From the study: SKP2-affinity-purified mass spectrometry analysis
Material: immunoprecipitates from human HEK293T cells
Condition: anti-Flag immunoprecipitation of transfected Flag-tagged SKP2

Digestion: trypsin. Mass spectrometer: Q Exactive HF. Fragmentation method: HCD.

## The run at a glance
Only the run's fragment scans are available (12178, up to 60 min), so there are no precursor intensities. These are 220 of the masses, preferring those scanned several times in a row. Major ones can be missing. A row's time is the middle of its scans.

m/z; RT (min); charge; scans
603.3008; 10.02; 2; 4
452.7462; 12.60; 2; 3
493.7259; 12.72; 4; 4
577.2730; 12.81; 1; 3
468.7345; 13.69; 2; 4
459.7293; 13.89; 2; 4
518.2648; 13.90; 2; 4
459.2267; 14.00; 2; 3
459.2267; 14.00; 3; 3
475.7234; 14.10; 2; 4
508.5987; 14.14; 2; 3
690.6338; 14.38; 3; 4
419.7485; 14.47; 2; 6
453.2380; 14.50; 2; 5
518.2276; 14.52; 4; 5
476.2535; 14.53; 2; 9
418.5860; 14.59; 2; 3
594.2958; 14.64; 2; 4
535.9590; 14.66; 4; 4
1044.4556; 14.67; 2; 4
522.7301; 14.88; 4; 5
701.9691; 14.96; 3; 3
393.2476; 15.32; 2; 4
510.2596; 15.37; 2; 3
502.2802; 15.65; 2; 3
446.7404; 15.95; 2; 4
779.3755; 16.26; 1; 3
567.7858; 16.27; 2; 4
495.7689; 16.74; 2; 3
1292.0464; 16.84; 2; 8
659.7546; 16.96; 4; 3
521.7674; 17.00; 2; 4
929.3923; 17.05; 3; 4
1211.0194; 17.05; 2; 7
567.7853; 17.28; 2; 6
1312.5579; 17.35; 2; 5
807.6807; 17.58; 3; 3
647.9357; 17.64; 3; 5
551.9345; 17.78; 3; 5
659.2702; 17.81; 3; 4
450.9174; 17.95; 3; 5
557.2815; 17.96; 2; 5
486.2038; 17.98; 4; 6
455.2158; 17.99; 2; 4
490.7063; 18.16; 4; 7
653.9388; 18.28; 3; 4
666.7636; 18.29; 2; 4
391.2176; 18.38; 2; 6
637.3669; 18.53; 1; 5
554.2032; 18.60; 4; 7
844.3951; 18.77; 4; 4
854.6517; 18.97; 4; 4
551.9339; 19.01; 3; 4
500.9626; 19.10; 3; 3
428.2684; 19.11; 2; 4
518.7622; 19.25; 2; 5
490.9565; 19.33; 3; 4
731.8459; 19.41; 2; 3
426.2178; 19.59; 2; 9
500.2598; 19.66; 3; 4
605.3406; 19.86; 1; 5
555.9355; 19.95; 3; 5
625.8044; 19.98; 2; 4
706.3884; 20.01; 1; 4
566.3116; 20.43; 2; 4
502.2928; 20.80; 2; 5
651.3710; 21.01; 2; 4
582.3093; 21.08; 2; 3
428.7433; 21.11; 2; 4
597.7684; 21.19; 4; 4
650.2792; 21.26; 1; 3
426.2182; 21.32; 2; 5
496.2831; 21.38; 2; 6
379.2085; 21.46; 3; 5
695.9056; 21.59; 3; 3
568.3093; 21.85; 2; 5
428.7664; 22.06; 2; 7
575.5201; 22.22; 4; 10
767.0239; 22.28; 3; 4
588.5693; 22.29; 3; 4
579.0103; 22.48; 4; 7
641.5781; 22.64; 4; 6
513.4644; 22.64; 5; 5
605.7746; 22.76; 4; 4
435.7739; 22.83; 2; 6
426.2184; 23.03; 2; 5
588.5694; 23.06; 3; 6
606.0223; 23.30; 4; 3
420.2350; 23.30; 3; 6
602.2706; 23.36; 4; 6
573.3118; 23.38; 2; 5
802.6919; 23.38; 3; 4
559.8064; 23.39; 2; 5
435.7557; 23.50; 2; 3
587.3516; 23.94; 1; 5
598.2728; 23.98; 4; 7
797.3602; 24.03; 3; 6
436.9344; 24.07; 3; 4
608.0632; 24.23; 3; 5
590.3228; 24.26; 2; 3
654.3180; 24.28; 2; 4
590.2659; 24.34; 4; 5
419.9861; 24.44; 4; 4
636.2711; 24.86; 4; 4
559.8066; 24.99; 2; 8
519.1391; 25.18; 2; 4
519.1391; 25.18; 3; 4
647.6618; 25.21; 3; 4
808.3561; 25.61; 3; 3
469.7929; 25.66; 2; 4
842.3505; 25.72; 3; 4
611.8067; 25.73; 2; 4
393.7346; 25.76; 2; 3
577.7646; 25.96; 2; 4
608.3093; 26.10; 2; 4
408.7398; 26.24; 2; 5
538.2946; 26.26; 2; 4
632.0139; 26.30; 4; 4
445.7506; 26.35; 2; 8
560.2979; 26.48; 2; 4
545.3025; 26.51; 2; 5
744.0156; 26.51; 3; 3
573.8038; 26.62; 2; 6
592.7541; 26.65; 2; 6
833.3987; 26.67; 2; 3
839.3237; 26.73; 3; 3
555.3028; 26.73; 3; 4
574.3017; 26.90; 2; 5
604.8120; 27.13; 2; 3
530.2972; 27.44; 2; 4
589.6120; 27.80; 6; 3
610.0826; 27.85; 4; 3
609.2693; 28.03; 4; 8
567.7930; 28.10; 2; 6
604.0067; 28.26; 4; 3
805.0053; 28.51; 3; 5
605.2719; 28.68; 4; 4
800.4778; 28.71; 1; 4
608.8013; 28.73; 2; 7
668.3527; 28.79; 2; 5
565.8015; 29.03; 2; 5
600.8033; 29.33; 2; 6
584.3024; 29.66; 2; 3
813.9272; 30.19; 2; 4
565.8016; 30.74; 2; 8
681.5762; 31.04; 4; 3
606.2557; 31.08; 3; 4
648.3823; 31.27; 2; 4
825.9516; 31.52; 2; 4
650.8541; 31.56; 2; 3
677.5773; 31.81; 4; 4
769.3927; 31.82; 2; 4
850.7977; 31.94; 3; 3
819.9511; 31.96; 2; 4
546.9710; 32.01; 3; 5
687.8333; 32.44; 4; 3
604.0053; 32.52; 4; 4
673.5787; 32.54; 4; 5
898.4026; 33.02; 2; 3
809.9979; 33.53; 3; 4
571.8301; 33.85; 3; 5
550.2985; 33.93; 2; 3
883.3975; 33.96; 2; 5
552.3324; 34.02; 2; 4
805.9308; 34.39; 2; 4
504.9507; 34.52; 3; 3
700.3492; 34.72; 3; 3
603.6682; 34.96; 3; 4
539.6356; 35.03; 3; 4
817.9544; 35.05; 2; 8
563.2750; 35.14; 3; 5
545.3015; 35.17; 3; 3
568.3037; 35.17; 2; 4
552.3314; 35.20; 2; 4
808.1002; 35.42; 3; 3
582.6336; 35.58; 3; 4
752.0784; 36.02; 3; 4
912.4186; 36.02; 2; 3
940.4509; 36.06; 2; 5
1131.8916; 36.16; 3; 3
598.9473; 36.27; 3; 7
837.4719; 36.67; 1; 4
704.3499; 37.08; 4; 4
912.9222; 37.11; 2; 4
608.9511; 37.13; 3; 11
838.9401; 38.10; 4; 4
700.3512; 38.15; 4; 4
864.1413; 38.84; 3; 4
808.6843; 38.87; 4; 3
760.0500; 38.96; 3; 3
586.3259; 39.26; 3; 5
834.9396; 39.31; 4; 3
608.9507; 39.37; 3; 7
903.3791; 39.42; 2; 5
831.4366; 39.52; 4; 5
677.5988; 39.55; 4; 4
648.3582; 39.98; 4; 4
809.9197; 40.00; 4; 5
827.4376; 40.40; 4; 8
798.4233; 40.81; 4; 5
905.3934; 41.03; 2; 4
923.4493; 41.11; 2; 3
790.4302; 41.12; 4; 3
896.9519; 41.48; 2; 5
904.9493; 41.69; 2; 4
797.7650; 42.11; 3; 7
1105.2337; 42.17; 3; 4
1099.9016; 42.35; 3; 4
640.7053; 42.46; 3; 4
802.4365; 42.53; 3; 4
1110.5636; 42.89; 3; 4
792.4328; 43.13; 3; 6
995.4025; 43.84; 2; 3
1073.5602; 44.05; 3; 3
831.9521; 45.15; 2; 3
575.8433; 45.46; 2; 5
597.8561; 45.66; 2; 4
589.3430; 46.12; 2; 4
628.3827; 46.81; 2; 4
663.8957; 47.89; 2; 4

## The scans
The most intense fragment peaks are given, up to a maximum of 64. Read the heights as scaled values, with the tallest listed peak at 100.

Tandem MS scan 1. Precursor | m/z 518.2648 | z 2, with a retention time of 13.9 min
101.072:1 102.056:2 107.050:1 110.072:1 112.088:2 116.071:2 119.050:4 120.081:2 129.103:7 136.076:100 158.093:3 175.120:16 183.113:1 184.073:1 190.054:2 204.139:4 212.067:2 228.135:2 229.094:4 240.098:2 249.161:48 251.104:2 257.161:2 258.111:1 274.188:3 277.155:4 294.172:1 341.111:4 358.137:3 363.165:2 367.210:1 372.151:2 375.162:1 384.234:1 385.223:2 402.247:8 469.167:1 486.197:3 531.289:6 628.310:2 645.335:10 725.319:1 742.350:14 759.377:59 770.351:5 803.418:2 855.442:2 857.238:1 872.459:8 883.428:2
Match: YINNEQVR (99%)
Assignments: 136.076 = imm(Y) | 759.377 = y6 | 249.161 = a2 | 175.120 = y1 | 742.350 = y6-NH3 | 645.335 = y5 | 872.459 = y7 | 402.247 = y3 | 531.289 = y4 | 229.094 = NN internal | 277.155 = b2 | 274.188 = y2 | 158.093 = y1-NH3 | 358.137 = NNE internal | 486.197 = NNEQ internal | 628.310 = y5-NH3 | 228.135 = IN internal | 385.223 = y3-NH3 | 372.151 = NEQ internal | 257.161 = y2-NH3 | 855.442 = y7-NH3 | 240.098 = EQ-H2O internal | 112.088 = imm(R-NH3) | 102.056 = imm(E) | 384.234 = y3-H2O | 101.072 = imm(Q) | 258.111 = EQ internal

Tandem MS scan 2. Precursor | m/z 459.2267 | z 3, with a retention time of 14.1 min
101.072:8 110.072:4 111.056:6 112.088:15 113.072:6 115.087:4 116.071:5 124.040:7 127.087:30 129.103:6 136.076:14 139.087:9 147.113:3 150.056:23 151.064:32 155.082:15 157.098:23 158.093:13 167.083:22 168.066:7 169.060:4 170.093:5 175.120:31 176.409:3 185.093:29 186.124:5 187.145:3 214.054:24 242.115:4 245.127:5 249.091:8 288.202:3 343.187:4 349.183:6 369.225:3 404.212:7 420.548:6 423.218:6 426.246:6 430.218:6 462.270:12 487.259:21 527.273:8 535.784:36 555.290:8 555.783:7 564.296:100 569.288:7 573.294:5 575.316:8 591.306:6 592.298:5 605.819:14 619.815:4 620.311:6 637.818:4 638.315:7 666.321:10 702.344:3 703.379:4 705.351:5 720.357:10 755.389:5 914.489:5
Match: TM[Oxidation]GPPREELSSR (99%)
Assignments: 564.296 = y10++ | 535.784 = y9++ | 175.120 = y1 | 127.087 = GP-CO internal | 185.093 = b2-CH4SO | 487.259 = y8++ | 112.088 = imm(R-NH3) | 155.082 = GP internal | 605.819 = y11-CH4SO++ | 158.093 = y1-NH3 | 462.270 = y4 | 720.357 = y6 | 249.091 = b2 | 555.290 = y10-H2O++ | 527.273 = y9-NH3++ | 638.315 = b6-H2O | 555.783 = y10-NH3++ | 591.306 = y5 | 349.183 = y3 | 430.218 = y7-NH3++ | 245.127 = y2-NH3 | 573.294 = y5-H2O | 637.818 = y11++ | 242.115 = b3-CH4SO | 702.344 = y6-H2O

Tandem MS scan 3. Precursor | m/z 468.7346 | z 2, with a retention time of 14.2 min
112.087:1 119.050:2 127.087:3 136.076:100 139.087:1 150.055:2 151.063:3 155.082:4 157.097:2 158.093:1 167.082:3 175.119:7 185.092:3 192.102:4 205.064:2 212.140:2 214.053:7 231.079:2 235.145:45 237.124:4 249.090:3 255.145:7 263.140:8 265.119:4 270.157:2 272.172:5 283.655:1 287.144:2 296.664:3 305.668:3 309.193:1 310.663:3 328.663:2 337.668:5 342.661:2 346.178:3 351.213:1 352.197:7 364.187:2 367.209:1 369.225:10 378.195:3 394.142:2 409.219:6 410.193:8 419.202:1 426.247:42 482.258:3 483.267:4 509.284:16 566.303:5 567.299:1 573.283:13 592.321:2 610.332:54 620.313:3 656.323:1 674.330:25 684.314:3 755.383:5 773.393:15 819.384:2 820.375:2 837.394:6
Match: VYTM[Oxidation]GPPR (99%)
Assignments: 136.076 = imm(Y) | 610.332 = y6-CH4SO | 235.145 = a2 | 426.247 = y4 | 674.330 = y6 | 509.284 = y5-CH4SO | 773.393 = y7-CH4SO | 573.283 = y5 | 369.225 = y3 | 263.140 = b2 | 410.193 = y7-H2O++ | 175.119 = y1 | 352.197 = y3-NH3 | 255.145 = y2-NH3 | 409.219 = y4-NH3 | 837.394 = y7 | 272.172 = y2 | 337.668 = y6++ | 237.124 = YT-CO internal | 155.082 = GP internal | 265.119 = YT internal | 249.090 = TM[Oxidation] internal | 305.668 = y6-CH4SO++ | 346.178 = b3-H2O | 127.087 = GP-CO internal | 287.144 = y5++ | 819.384 = y7-H2O | 364.187 = b3 | 231.079 = TM[Oxidation]-H2O internal | 328.663 = y6-H2O++ | 205.064 = M[Oxidation]G internal | 820.375 = y7-NH3 | 351.213 = y3-H2O | 656.323 = y6-H2O | 419.202 = y7++ | 112.087 = imm(R-NH3) | 158.093 = y1-NH3

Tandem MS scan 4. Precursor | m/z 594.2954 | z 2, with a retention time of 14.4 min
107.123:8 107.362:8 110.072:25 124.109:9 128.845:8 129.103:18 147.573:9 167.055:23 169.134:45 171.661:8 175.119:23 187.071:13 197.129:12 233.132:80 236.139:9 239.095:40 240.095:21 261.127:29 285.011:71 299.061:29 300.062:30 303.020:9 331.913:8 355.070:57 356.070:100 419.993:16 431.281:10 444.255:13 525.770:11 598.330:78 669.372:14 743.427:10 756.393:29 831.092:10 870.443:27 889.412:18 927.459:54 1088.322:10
Match: M[Oxidation]LGNSAPGPATR (99%)
From: Cyclin-A2 (CCNA2, P20248)
Assignments: 233.132 = a2 | 598.330 = y6 | 927.459 = y10 | 261.127 = b2 | 756.393 = y8 | 870.443 = y9 | 175.119 = y1 | 669.372 = y7 | 444.255 = y4 | 197.129 = b2-CH4SO

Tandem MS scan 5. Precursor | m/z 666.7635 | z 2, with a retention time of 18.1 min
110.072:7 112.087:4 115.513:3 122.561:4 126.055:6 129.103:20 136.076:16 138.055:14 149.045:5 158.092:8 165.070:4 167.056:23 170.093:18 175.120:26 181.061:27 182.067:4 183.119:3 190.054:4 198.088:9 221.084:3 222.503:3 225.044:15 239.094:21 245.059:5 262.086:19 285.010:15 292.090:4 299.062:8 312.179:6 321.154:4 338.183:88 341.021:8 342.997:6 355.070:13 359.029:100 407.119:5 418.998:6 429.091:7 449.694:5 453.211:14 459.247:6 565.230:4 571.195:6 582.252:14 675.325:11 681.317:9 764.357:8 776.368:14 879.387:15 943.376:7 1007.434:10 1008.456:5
Match: NM[Oxidation]QDM[Oxidation]VEDYR (99%)
From: Keratin, type II cytoskeletal 1 (KRT1, P04264) (or a close relative), a common contaminant
Assignments: 338.183 = y2 | 175.120 = y1 | 262.086 = b2 | 136.076 = imm(Y) | 879.387 = y7-CH4SO | 453.211 = y3 | 582.252 = y4 | 681.317 = y5 | 198.088 = b2-CH4SO | 158.092 = y1-NH3 | 764.357 = y6-CH4SO | 943.376 = y7 | 245.059 = b2-NH3 | 321.154 = y2-NH3 | 565.230 = y4-NH3 | 112.087 = imm(R-NH3)

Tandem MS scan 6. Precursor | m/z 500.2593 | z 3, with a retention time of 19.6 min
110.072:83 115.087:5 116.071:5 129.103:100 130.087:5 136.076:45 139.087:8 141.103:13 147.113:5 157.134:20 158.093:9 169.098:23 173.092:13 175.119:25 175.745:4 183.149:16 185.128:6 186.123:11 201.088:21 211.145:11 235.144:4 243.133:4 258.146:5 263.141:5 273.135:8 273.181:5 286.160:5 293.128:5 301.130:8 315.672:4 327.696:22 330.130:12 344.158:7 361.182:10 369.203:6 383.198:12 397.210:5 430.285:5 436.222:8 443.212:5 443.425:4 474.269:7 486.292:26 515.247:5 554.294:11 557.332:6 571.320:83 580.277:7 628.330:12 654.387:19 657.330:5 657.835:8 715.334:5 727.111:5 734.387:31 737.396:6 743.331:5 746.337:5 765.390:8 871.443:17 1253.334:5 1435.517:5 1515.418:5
Match: GKAEELHYPLGER (99%)
From: Reticulocalbin-2 (RCN2, Q14257)
Assignments: 571.320 = y5 | 110.072 = imm(H) | 136.076 = imm(Y) | 734.387 = y6 | 175.119 = y1 | 169.098 = b2-NH3 | 201.088 = AE internal | 871.443 = y7 | 183.149 = PL-CO internal | 173.092 = AE-CO internal | 383.198 = b7++ | 628.330 = b6 | 330.130 = AEE internal | 211.145 = PL internal | 186.123 = b2 | 554.294 = y5-NH3 | 361.182 = y3 | 158.093 = y1-NH3 | 301.130 = HY internal | 657.835 = y11++ M+1 | 436.222 = y7++ | 273.135 = HY-CO internal | 765.390 = b7 | 344.158 = y3-NH3 | 474.269 = y4 | 737.396 = a7 | 515.247 = b5 | 657.330 = y11++ | 397.210 = PLGE internal | 286.160 = y5++ | 443.212 = AEEL internal | 243.133 = EL internal

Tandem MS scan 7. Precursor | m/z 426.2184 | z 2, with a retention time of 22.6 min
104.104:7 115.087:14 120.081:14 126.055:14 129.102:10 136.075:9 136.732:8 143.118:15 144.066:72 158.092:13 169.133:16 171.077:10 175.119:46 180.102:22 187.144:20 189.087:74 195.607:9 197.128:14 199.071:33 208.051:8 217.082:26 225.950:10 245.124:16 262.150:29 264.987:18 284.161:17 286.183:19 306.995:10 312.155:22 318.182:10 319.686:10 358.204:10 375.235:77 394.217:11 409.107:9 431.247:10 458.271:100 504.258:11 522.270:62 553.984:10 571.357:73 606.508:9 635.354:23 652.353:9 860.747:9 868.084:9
Match: DTLM[Oxidation]ISR (99%)
Assignments: 458.271 = y4-CH4SO | 375.235 = y3 | 189.087 = a2 | 571.357 = y5-CH4SO | 522.270 = y4 | 175.119 = y1 | 199.071 = b2-H2O | 262.150 = y2 | 217.082 = b2 | 635.354 = y5 | 312.155 = b3-H2O | 286.183 = y5-CH4SO++ | 245.124 = y2-NH3 | 158.092 = y1-NH3 | 504.258 = y4-H2O | 394.217 = p-CH4SO++ | 318.182 = y5++ | 358.204 = y3-NH3

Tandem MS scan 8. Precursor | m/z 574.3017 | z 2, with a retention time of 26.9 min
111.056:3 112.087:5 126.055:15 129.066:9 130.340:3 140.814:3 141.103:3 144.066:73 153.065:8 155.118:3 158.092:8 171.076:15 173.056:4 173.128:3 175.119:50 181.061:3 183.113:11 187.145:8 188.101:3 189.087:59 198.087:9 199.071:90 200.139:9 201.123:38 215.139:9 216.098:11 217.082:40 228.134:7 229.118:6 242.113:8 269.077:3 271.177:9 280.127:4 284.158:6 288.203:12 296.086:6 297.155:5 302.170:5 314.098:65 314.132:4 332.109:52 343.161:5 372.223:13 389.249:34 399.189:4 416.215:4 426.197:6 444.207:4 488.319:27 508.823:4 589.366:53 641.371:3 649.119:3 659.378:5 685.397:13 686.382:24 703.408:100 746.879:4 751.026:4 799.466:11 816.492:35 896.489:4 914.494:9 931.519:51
Match: DSELSQLSLR (98%)
From: Myosin-7B (MYH7B, A7E2Y1)
Assignments: 703.408 = y6 | 314.098 = b3-H2O | 332.109 = b3 | 175.119 = y1 | 816.492 = y7 | 488.319 = y4 | 686.382 = y6-NH3 | 685.397 = y6-H2O | 288.203 = y2 | 799.466 = y7-NH3 | 271.177 = y2-NH3 | 158.092 = y1-NH3 | 112.087 = imm(R-NH3) | 416.215 = SQLS internal

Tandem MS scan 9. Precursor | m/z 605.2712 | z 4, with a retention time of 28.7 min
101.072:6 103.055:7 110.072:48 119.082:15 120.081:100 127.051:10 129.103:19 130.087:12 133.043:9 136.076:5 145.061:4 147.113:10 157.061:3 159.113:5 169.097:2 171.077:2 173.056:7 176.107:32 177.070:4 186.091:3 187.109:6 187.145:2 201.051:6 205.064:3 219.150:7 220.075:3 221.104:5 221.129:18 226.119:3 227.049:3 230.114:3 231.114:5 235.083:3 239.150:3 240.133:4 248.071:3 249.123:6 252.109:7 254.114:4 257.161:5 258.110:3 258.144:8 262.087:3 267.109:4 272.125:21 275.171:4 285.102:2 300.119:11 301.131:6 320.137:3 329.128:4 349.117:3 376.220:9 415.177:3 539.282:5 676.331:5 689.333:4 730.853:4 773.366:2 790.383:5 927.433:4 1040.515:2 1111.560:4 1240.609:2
Match: [Formyl]-GDVFTC[Carbamidomethyl]SVM[Oxidation]HEALHNHYTQK (65%); else GDVFT[Formyl]C[Carbamidomethyl]SVM[Oxidation]HEALHNHYTQK (5%)
Assignments for the first candidate: 120.081 = imm(F) | 110.072 = imm(H) | 272.125 = a3 | 129.103 = y1-H2O | 221.129 = FT-CO internal | 130.087 = y1-NH3 | 300.119 = b3 | 147.113 = y1 | 133.043 = imm(C(cam)) | 376.220 = y3 | 258.144 = y2-NH3 | 173.056 = a2 | 252.109 = HN internal | 301.131 = HY internal | 187.109 = SV internal | 101.072 = imm(Q) | 201.051 = b2 | 249.123 = FT internal | 159.113 = SV-CO internal | 136.076 = imm(Y) | 790.383 = y6 | 257.161 = y2-H2O | 231.114 = FT-H2O internal | 539.282 = y4 | 676.331 = y5 | 275.171 = y2 | 927.433 = y7 | 267.109 = HE internal | 689.333 = y11++ | 1111.560 = y9 | 230.114 = TQ internal | 349.117 = TC[Carbamidomethyl]S internal | 226.119 = y5+++ | 262.087 = TC[Carbamidomethyl] internal | 248.071 = C[Carbamidomethyl]S internal | 220.075 = C[Carbamidomethyl]S-CO internal | 285.102 = M[Oxidation]H internal | 1040.515 = y8 | 773.366 = y6-NH3 | 1240.609 = y10 | 169.097 = SV-H2O internal

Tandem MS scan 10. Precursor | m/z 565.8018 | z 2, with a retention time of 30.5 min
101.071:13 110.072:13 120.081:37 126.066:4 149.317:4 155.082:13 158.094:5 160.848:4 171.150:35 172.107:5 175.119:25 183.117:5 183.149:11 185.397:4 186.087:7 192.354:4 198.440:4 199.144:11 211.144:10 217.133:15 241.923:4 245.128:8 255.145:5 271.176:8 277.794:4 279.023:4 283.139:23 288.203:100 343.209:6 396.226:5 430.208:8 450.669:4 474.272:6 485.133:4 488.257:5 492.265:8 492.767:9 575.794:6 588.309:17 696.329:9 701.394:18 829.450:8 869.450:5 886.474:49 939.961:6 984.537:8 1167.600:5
Match: FPGQLNADLR (99%)
From: Tubulin beta chain (TUBB, P07437) (or a close relative)
Assignments: 288.203 = y2 | 886.474 = y8 | 120.081 = imm(F) | 175.119 = y1 | 283.139 = PGQ internal | 701.394 = y6 | 588.309 = y5 | 217.133 = a2 | 155.082 = PG internal | 101.071 = imm(Q) | 492.767 = y9++ M+1 | 492.265 = y9++ | 245.128 = b2 | 829.450 = y7 | 271.176 = y2-NH3 | 430.208 = b4 | 186.087 = GQ internal | 474.272 = y4 | 396.226 = PGQL internal | 869.450 = y8-NH3 | 158.094 = y1-NH3

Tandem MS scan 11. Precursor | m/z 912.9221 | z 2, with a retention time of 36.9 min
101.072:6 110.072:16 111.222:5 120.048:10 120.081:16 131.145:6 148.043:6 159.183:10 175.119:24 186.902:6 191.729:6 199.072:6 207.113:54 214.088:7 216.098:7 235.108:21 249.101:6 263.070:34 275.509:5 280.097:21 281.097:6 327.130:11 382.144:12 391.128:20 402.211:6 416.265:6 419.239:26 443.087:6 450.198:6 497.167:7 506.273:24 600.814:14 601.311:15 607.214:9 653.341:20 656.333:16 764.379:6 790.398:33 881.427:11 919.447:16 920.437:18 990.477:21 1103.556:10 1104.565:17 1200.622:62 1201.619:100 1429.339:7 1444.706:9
Match: SFM[Oxidation]DQPLAEHFSPFR (99%)
From: S-phase kinase-associated protein 2 (SKP2, Q13309)
Assignments: 1200.622 = y10 | 207.113 = a2 | 263.070 = M[Oxidation]D internal | 790.398 = y6 | 419.239 = y3 | 506.273 = y4 | 175.119 = y1 | 990.477 = y8 | 235.108 = b2 | 391.128 = M[Oxidation]DQ internal | 653.341 = y5 | 120.081 = imm(F) | 919.447 = y7 | 110.072 = imm(H) | 656.333 = y11-NH3++ | 601.311 = y10++ M+1 | 600.814 = y10++ | 382.144 = b3 | 1103.556 = y9 | 607.214 = b5-H2O | 497.167 = b4 | 101.072 = imm(Q) | 402.211 = y3-NH3

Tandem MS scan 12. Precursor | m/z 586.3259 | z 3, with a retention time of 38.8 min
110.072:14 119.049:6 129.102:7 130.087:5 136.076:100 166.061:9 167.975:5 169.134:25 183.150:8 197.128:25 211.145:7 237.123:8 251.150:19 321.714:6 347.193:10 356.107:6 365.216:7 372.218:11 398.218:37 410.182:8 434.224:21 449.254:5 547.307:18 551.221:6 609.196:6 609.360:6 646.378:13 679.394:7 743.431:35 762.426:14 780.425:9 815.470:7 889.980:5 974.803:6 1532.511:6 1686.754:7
Match: IHFPLATYAPVISAEK (99%)
From: Tubulin alpha-1A chain (TUBA1A, Q71U36) (or a close relative)
Assignments: 136.076 = imm(Y) | 398.218 = b3 | 743.431 = y7 | 169.134 = PV-CO internal | 197.128 = PV internal | 434.224 = y4 | 251.150 = b2 | 547.307 = y5 | 762.426 = b7-H2O | 110.072 = imm(H) | 646.378 = y6 | 372.218 = y7++ | 347.193 = y3 | 183.150 = PL-CO internal | 211.145 = PL internal | 129.102 = y1-H2O | 679.394 = b6 | 130.087 = y1-NH3

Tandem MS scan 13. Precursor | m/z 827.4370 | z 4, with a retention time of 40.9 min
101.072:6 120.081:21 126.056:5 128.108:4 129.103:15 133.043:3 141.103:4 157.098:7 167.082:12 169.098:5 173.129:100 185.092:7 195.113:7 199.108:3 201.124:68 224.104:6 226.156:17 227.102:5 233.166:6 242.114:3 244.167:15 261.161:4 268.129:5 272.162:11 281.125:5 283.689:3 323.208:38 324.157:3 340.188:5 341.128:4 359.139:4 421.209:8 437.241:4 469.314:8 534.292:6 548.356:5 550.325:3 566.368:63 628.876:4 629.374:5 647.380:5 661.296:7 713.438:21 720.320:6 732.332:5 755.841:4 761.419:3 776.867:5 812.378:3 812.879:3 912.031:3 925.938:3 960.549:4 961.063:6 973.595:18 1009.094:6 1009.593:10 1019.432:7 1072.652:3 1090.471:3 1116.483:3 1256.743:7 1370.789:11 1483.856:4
Match: TVAPSTC[Carbamidomethyl]SKPTC[Carbamidomethyl]PPPELLGGPSVFIFPPKPK (90%)
Assignments: 173.129 = a2 | 201.124 = b2 | 566.368 = y5 | 323.208 = PPK internal | 120.081 = imm(F) | 713.438 = y6 | 973.595 = y8 | 226.156 = y2-H2O | 244.167 = y2 | 129.103 = y1-H2O | 167.082 = PS-H2O internal | 1370.789 = y13 | 272.162 = b3 | 421.209 = PPPE internal | 469.314 = y4 | 661.296 = PSTC[Carbamidomethyl]SK internal | 157.098 = PS-CO internal | 185.092 = PS internal | 195.113 = PP internal | 1256.743 = y11 | 224.104 = GPS-H2O internal | 534.292 = PPPEL internal | 233.166 = FI-CO internal | 227.102 = PE internal | 340.188 = PEL internal | 629.374 = y11++ M+1 | 169.098 = AP internal | 647.380 = PPPELL internal | 359.139 = PTC[Carbamidomethyl] internal | 261.161 = FI internal | 628.876 = y11++ | 141.103 = AP-CO internal | 437.241 = PPEL internal | 960.549 = y18++ | 341.128 = PTC[Carbamidomethyl]-H2O internal | 324.157 = PPE internal | 199.108 = PT internal | 133.043 = imm(C(cam)) | 1072.652 = y9 | 550.325 = PPELL internal | 242.114 = GPS internal | 283.689 = y5++ | 912.031 = y17++

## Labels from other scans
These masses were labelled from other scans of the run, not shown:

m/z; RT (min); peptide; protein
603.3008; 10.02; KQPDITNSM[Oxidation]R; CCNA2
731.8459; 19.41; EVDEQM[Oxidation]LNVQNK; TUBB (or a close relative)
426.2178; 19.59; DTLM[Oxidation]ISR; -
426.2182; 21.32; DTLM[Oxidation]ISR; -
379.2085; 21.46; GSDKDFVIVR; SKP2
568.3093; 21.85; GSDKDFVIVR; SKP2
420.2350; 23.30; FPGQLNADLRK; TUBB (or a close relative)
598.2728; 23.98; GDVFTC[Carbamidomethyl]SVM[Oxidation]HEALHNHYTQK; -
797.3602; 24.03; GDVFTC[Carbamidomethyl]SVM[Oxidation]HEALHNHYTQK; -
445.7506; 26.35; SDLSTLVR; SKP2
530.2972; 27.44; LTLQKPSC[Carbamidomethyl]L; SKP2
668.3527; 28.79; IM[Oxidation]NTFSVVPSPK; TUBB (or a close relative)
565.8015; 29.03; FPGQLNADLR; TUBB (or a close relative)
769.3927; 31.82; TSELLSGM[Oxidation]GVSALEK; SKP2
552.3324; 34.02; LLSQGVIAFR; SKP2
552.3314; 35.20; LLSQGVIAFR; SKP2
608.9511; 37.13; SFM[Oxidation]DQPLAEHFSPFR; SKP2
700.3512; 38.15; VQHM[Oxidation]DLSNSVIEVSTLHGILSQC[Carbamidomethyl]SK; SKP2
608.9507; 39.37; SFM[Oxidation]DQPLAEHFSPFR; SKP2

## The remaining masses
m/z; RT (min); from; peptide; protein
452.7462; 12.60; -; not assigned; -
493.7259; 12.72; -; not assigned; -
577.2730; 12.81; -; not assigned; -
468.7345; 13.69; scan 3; VYTM[Oxidation]GPPR; -
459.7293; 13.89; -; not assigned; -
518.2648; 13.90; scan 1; YINNEQVR; -
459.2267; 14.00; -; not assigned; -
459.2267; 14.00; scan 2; TM[Oxidation]GPPREELSSR; -
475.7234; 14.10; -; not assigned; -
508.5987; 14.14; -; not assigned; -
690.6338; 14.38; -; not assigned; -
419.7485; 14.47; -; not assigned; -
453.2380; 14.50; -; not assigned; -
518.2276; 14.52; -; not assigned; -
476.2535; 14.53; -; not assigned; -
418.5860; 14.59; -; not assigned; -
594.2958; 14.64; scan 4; M[Oxidation]LGNSAPGPATR; CCNA2
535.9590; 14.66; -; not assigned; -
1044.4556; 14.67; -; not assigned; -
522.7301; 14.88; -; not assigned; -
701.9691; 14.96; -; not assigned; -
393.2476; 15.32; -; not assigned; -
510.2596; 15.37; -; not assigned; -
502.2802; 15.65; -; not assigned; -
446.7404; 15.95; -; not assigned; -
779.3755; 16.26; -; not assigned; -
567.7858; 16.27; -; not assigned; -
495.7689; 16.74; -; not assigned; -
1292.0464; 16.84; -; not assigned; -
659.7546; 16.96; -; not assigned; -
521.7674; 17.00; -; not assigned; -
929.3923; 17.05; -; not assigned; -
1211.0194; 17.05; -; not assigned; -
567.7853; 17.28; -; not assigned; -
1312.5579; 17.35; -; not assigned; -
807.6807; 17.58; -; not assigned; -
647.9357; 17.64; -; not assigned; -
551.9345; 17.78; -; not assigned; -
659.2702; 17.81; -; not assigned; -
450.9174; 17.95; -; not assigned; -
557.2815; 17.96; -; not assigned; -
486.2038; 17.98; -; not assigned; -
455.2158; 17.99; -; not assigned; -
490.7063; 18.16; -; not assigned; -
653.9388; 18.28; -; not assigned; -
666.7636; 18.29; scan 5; NM[Oxidation]QDM[Oxidation]VEDYR; KRT1 (or a close relative), a contaminant
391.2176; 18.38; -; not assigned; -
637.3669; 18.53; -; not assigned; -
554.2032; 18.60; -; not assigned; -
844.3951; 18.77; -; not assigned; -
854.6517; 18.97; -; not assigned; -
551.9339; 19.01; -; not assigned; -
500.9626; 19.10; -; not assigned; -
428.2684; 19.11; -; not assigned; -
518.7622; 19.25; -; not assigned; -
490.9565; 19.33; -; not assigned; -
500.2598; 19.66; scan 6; GKAEELHYPLGER; RCN2
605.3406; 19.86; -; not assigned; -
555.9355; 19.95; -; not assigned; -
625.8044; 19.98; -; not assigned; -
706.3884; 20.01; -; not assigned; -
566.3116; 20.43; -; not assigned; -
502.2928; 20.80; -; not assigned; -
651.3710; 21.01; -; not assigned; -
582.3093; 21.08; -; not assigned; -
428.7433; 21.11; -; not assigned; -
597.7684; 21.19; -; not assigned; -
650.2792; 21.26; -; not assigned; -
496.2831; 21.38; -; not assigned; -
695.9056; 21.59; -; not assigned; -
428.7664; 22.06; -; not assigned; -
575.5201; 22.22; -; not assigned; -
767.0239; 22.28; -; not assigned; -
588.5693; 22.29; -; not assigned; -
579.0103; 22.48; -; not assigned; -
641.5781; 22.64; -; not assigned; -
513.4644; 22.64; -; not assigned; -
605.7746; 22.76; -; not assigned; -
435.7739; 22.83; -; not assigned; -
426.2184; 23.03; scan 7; DTLM[Oxidation]ISR; -
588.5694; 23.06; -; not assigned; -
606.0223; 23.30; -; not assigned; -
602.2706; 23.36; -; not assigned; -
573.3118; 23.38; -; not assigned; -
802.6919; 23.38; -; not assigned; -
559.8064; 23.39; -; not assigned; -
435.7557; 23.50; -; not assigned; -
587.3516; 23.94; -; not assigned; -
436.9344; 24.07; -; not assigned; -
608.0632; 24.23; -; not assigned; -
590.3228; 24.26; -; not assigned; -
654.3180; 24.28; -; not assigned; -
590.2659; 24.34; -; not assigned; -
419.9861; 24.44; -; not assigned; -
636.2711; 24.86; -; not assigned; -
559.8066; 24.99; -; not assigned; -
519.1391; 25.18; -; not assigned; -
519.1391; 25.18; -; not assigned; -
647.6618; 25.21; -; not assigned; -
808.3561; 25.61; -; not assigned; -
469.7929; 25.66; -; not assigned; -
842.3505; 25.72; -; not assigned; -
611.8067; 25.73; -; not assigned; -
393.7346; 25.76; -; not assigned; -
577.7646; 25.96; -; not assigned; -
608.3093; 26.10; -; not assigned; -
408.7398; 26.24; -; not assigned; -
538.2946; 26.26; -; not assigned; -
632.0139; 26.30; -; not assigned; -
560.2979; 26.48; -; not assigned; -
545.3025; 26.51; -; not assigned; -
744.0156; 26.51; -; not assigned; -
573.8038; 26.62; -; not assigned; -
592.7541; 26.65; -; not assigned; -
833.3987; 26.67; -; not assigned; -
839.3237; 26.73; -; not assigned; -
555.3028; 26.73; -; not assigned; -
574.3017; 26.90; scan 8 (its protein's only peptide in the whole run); DSELSQLSLR; MYH7B (rests on one peptide)
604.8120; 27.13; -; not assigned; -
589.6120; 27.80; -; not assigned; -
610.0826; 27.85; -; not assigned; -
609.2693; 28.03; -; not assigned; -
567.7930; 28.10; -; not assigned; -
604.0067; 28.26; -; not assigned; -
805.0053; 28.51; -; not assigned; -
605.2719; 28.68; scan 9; [Formyl]-GDVFTC[Carbamidomethyl]SVM[Oxidation]HEALHNHYTQK (uncertain); -
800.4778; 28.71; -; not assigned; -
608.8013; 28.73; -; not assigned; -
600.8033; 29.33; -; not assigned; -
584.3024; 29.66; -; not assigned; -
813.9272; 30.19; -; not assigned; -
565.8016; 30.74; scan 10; FPGQLNADLR; TUBB (or a close relative)
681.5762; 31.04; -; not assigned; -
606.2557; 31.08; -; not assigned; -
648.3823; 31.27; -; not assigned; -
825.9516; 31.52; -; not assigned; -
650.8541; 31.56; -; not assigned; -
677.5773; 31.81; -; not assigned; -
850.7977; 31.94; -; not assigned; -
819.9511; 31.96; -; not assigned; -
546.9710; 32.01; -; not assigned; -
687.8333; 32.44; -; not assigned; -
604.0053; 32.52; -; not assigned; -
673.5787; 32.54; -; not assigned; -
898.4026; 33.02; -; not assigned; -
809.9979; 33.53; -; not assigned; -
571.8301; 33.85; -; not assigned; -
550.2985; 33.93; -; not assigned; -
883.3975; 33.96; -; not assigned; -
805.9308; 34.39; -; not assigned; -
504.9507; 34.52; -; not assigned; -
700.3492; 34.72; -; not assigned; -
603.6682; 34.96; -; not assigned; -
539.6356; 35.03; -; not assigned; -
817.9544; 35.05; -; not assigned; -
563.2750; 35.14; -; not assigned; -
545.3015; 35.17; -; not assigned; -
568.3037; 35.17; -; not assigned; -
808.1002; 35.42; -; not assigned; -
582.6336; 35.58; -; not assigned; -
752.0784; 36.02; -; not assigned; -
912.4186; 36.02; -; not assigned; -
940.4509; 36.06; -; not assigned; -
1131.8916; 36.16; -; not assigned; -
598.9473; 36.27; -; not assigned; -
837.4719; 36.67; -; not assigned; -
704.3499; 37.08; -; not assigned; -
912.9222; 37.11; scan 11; SFM[Oxidation]DQPLAEHFSPFR; SKP2
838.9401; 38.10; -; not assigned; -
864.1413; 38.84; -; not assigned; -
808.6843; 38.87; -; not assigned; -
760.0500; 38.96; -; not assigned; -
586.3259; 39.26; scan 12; IHFPLATYAPVISAEK; TUBA1A (or a close relative)
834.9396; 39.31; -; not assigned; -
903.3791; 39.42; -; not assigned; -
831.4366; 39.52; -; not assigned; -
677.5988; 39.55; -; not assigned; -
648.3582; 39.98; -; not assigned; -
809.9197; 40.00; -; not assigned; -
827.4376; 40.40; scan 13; TVAPSTC[Carbamidomethyl]SKPTC[Carbamidomethyl]PPPELLGGPSVFIFPPKPK; -
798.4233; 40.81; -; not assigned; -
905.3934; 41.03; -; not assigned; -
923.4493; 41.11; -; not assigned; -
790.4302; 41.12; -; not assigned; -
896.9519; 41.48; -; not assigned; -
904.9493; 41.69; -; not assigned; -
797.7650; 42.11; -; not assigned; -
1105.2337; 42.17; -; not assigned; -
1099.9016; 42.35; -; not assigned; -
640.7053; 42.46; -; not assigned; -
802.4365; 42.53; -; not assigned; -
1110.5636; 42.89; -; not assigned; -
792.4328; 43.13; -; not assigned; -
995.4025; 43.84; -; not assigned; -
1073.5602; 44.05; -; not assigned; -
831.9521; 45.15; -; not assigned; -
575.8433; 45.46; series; probably an ethoxylated polymer, one of a series 44.026 Da apart in neutral mass; -
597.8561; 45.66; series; probably an ethoxylated polymer, one of a series 44.026 Da apart in neutral mass; -
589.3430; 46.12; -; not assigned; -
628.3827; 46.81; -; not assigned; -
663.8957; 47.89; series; probably an ethoxylated polymer, one of a series 44.026 Da apart in neutral mass; -

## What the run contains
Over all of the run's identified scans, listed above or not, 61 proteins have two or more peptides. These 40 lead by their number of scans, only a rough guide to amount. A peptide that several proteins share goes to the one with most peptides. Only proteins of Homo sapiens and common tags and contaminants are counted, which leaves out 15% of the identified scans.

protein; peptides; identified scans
S-phase kinase-associated protein 2 (SKP2, Q13309); 25; 132
Tubulin beta chain (TUBB, P07437); 21; 68
Cyclin-A2 (CCNA2, P20248); 19; 40
Keratin, type II cytoskeletal 1 (KRT1, P04264), a common contaminant; 20; 26
Tubulin alpha-1A chain (TUBA1A, Q71U36) (or a close relative); 11; 17
Trypsin (P00761, Sus scrofa), a common contaminant; 2; 17
Keratin, type I cytoskeletal 10 (KRT10, P13645), a common contaminant; 14; 16
Spliceosome RNA helicase DDX39B (DDX39B, Q13838); 11; 14
ATP synthase F(1) complex subunit alpha, mitochondrial (ATP5F1A, P25705); 11; 14
Ubiquitin-ribosomal protein eL40 fusion protein (UBA52, P62987) (or a close relative); 3; 12
Fatty acyl-CoA reductase 1 (FAR1, Q8WVX9); 10; 10
Elongation factor 1-alpha 1 (EEF1A1, P68104) (or a close relative); 7; 10
RuvB-like 1 (RUVBL1, Q9Y265); 7; 10
T-complex protein 1 subunit beta (CCT2, P78371); 9; 9
COP9 signalosome complex subunit 2 (COPS2, P61201); 9; 9
Keratin, type I cytoskeletal 9 (KRT9, P35527), a common contaminant; 6; 9
RuvB-like 2 (RUVBL2, Q9Y230); 8; 8
Keratin, type II cytoskeletal 2 epidermal (KRT2, P35908), a common contaminant; 7; 8
ATP synthase F(1) complex subunit beta, mitochondrial (ATP5F1B, P06576); 6; 8
Aspartate--tRNA ligase, cytoplasmic (DARS1, P14868); 7; 7
Fascin (FSCN1, Q16658); 7; 7
Alpha-enolase (ENO1, P06733); 6; 7
Serine hydroxymethyltransferase, mitochondrial (SHMT2, P34897); 6; 7
Heterogeneous nuclear ribonucleoprotein H (HNRNPH1, P31943); 5; 6
4-trimethylaminobutyraldehyde dehydrogenase (ALDH9A1, P49189); 4; 6
Uridine 5'-monophosphate synthase (UMPS, P11172); 5; 5
Histidine--tRNA ligase, cytoplasmic (HARS1, P12081); 5; 5
Protein disulfide-isomerase A6 (PDIA6, Q15084); 5; 5
Glutamate dehydrogenase 1, mitochondrial (GLUD1, P00367); 5; 5
E3 ubiquitin-protein ligase TRIM21 (TRIM21, P19474); 5; 5
Eukaryotic translation initiation factor 3 subunit F (EIF3F, O00303); 4; 4
Histone-binding protein RBBP4 (RBBP4, Q09028); 4; 4
Serine/arginine-rich splicing factor 6 (SRSF6, Q13247); 4; 4
26S proteasome regulatory subunit 6B (PSMC4, P43686); 4; 4
cAMP-dependent protein kinase type I-alpha regulatory subunit (PRKAR1A, P10644); 4; 4
FAS-associated factor 2 (FAF2, Q96CS3); 3; 4
Eukaryotic translation initiation factor 2 subunit 3B (EIF2S3B, Q2VIR3) (or a close relative); 3; 3
Tubulin beta-4B chain (TUBB4B, P68371); 3; 3
Probable ATP-dependent RNA helicase DDX6 (DDX6, P26196); 3; 3
Keratin, type II cytoskeletal 5 (KRT5, P13647), a common contaminant; 3; 3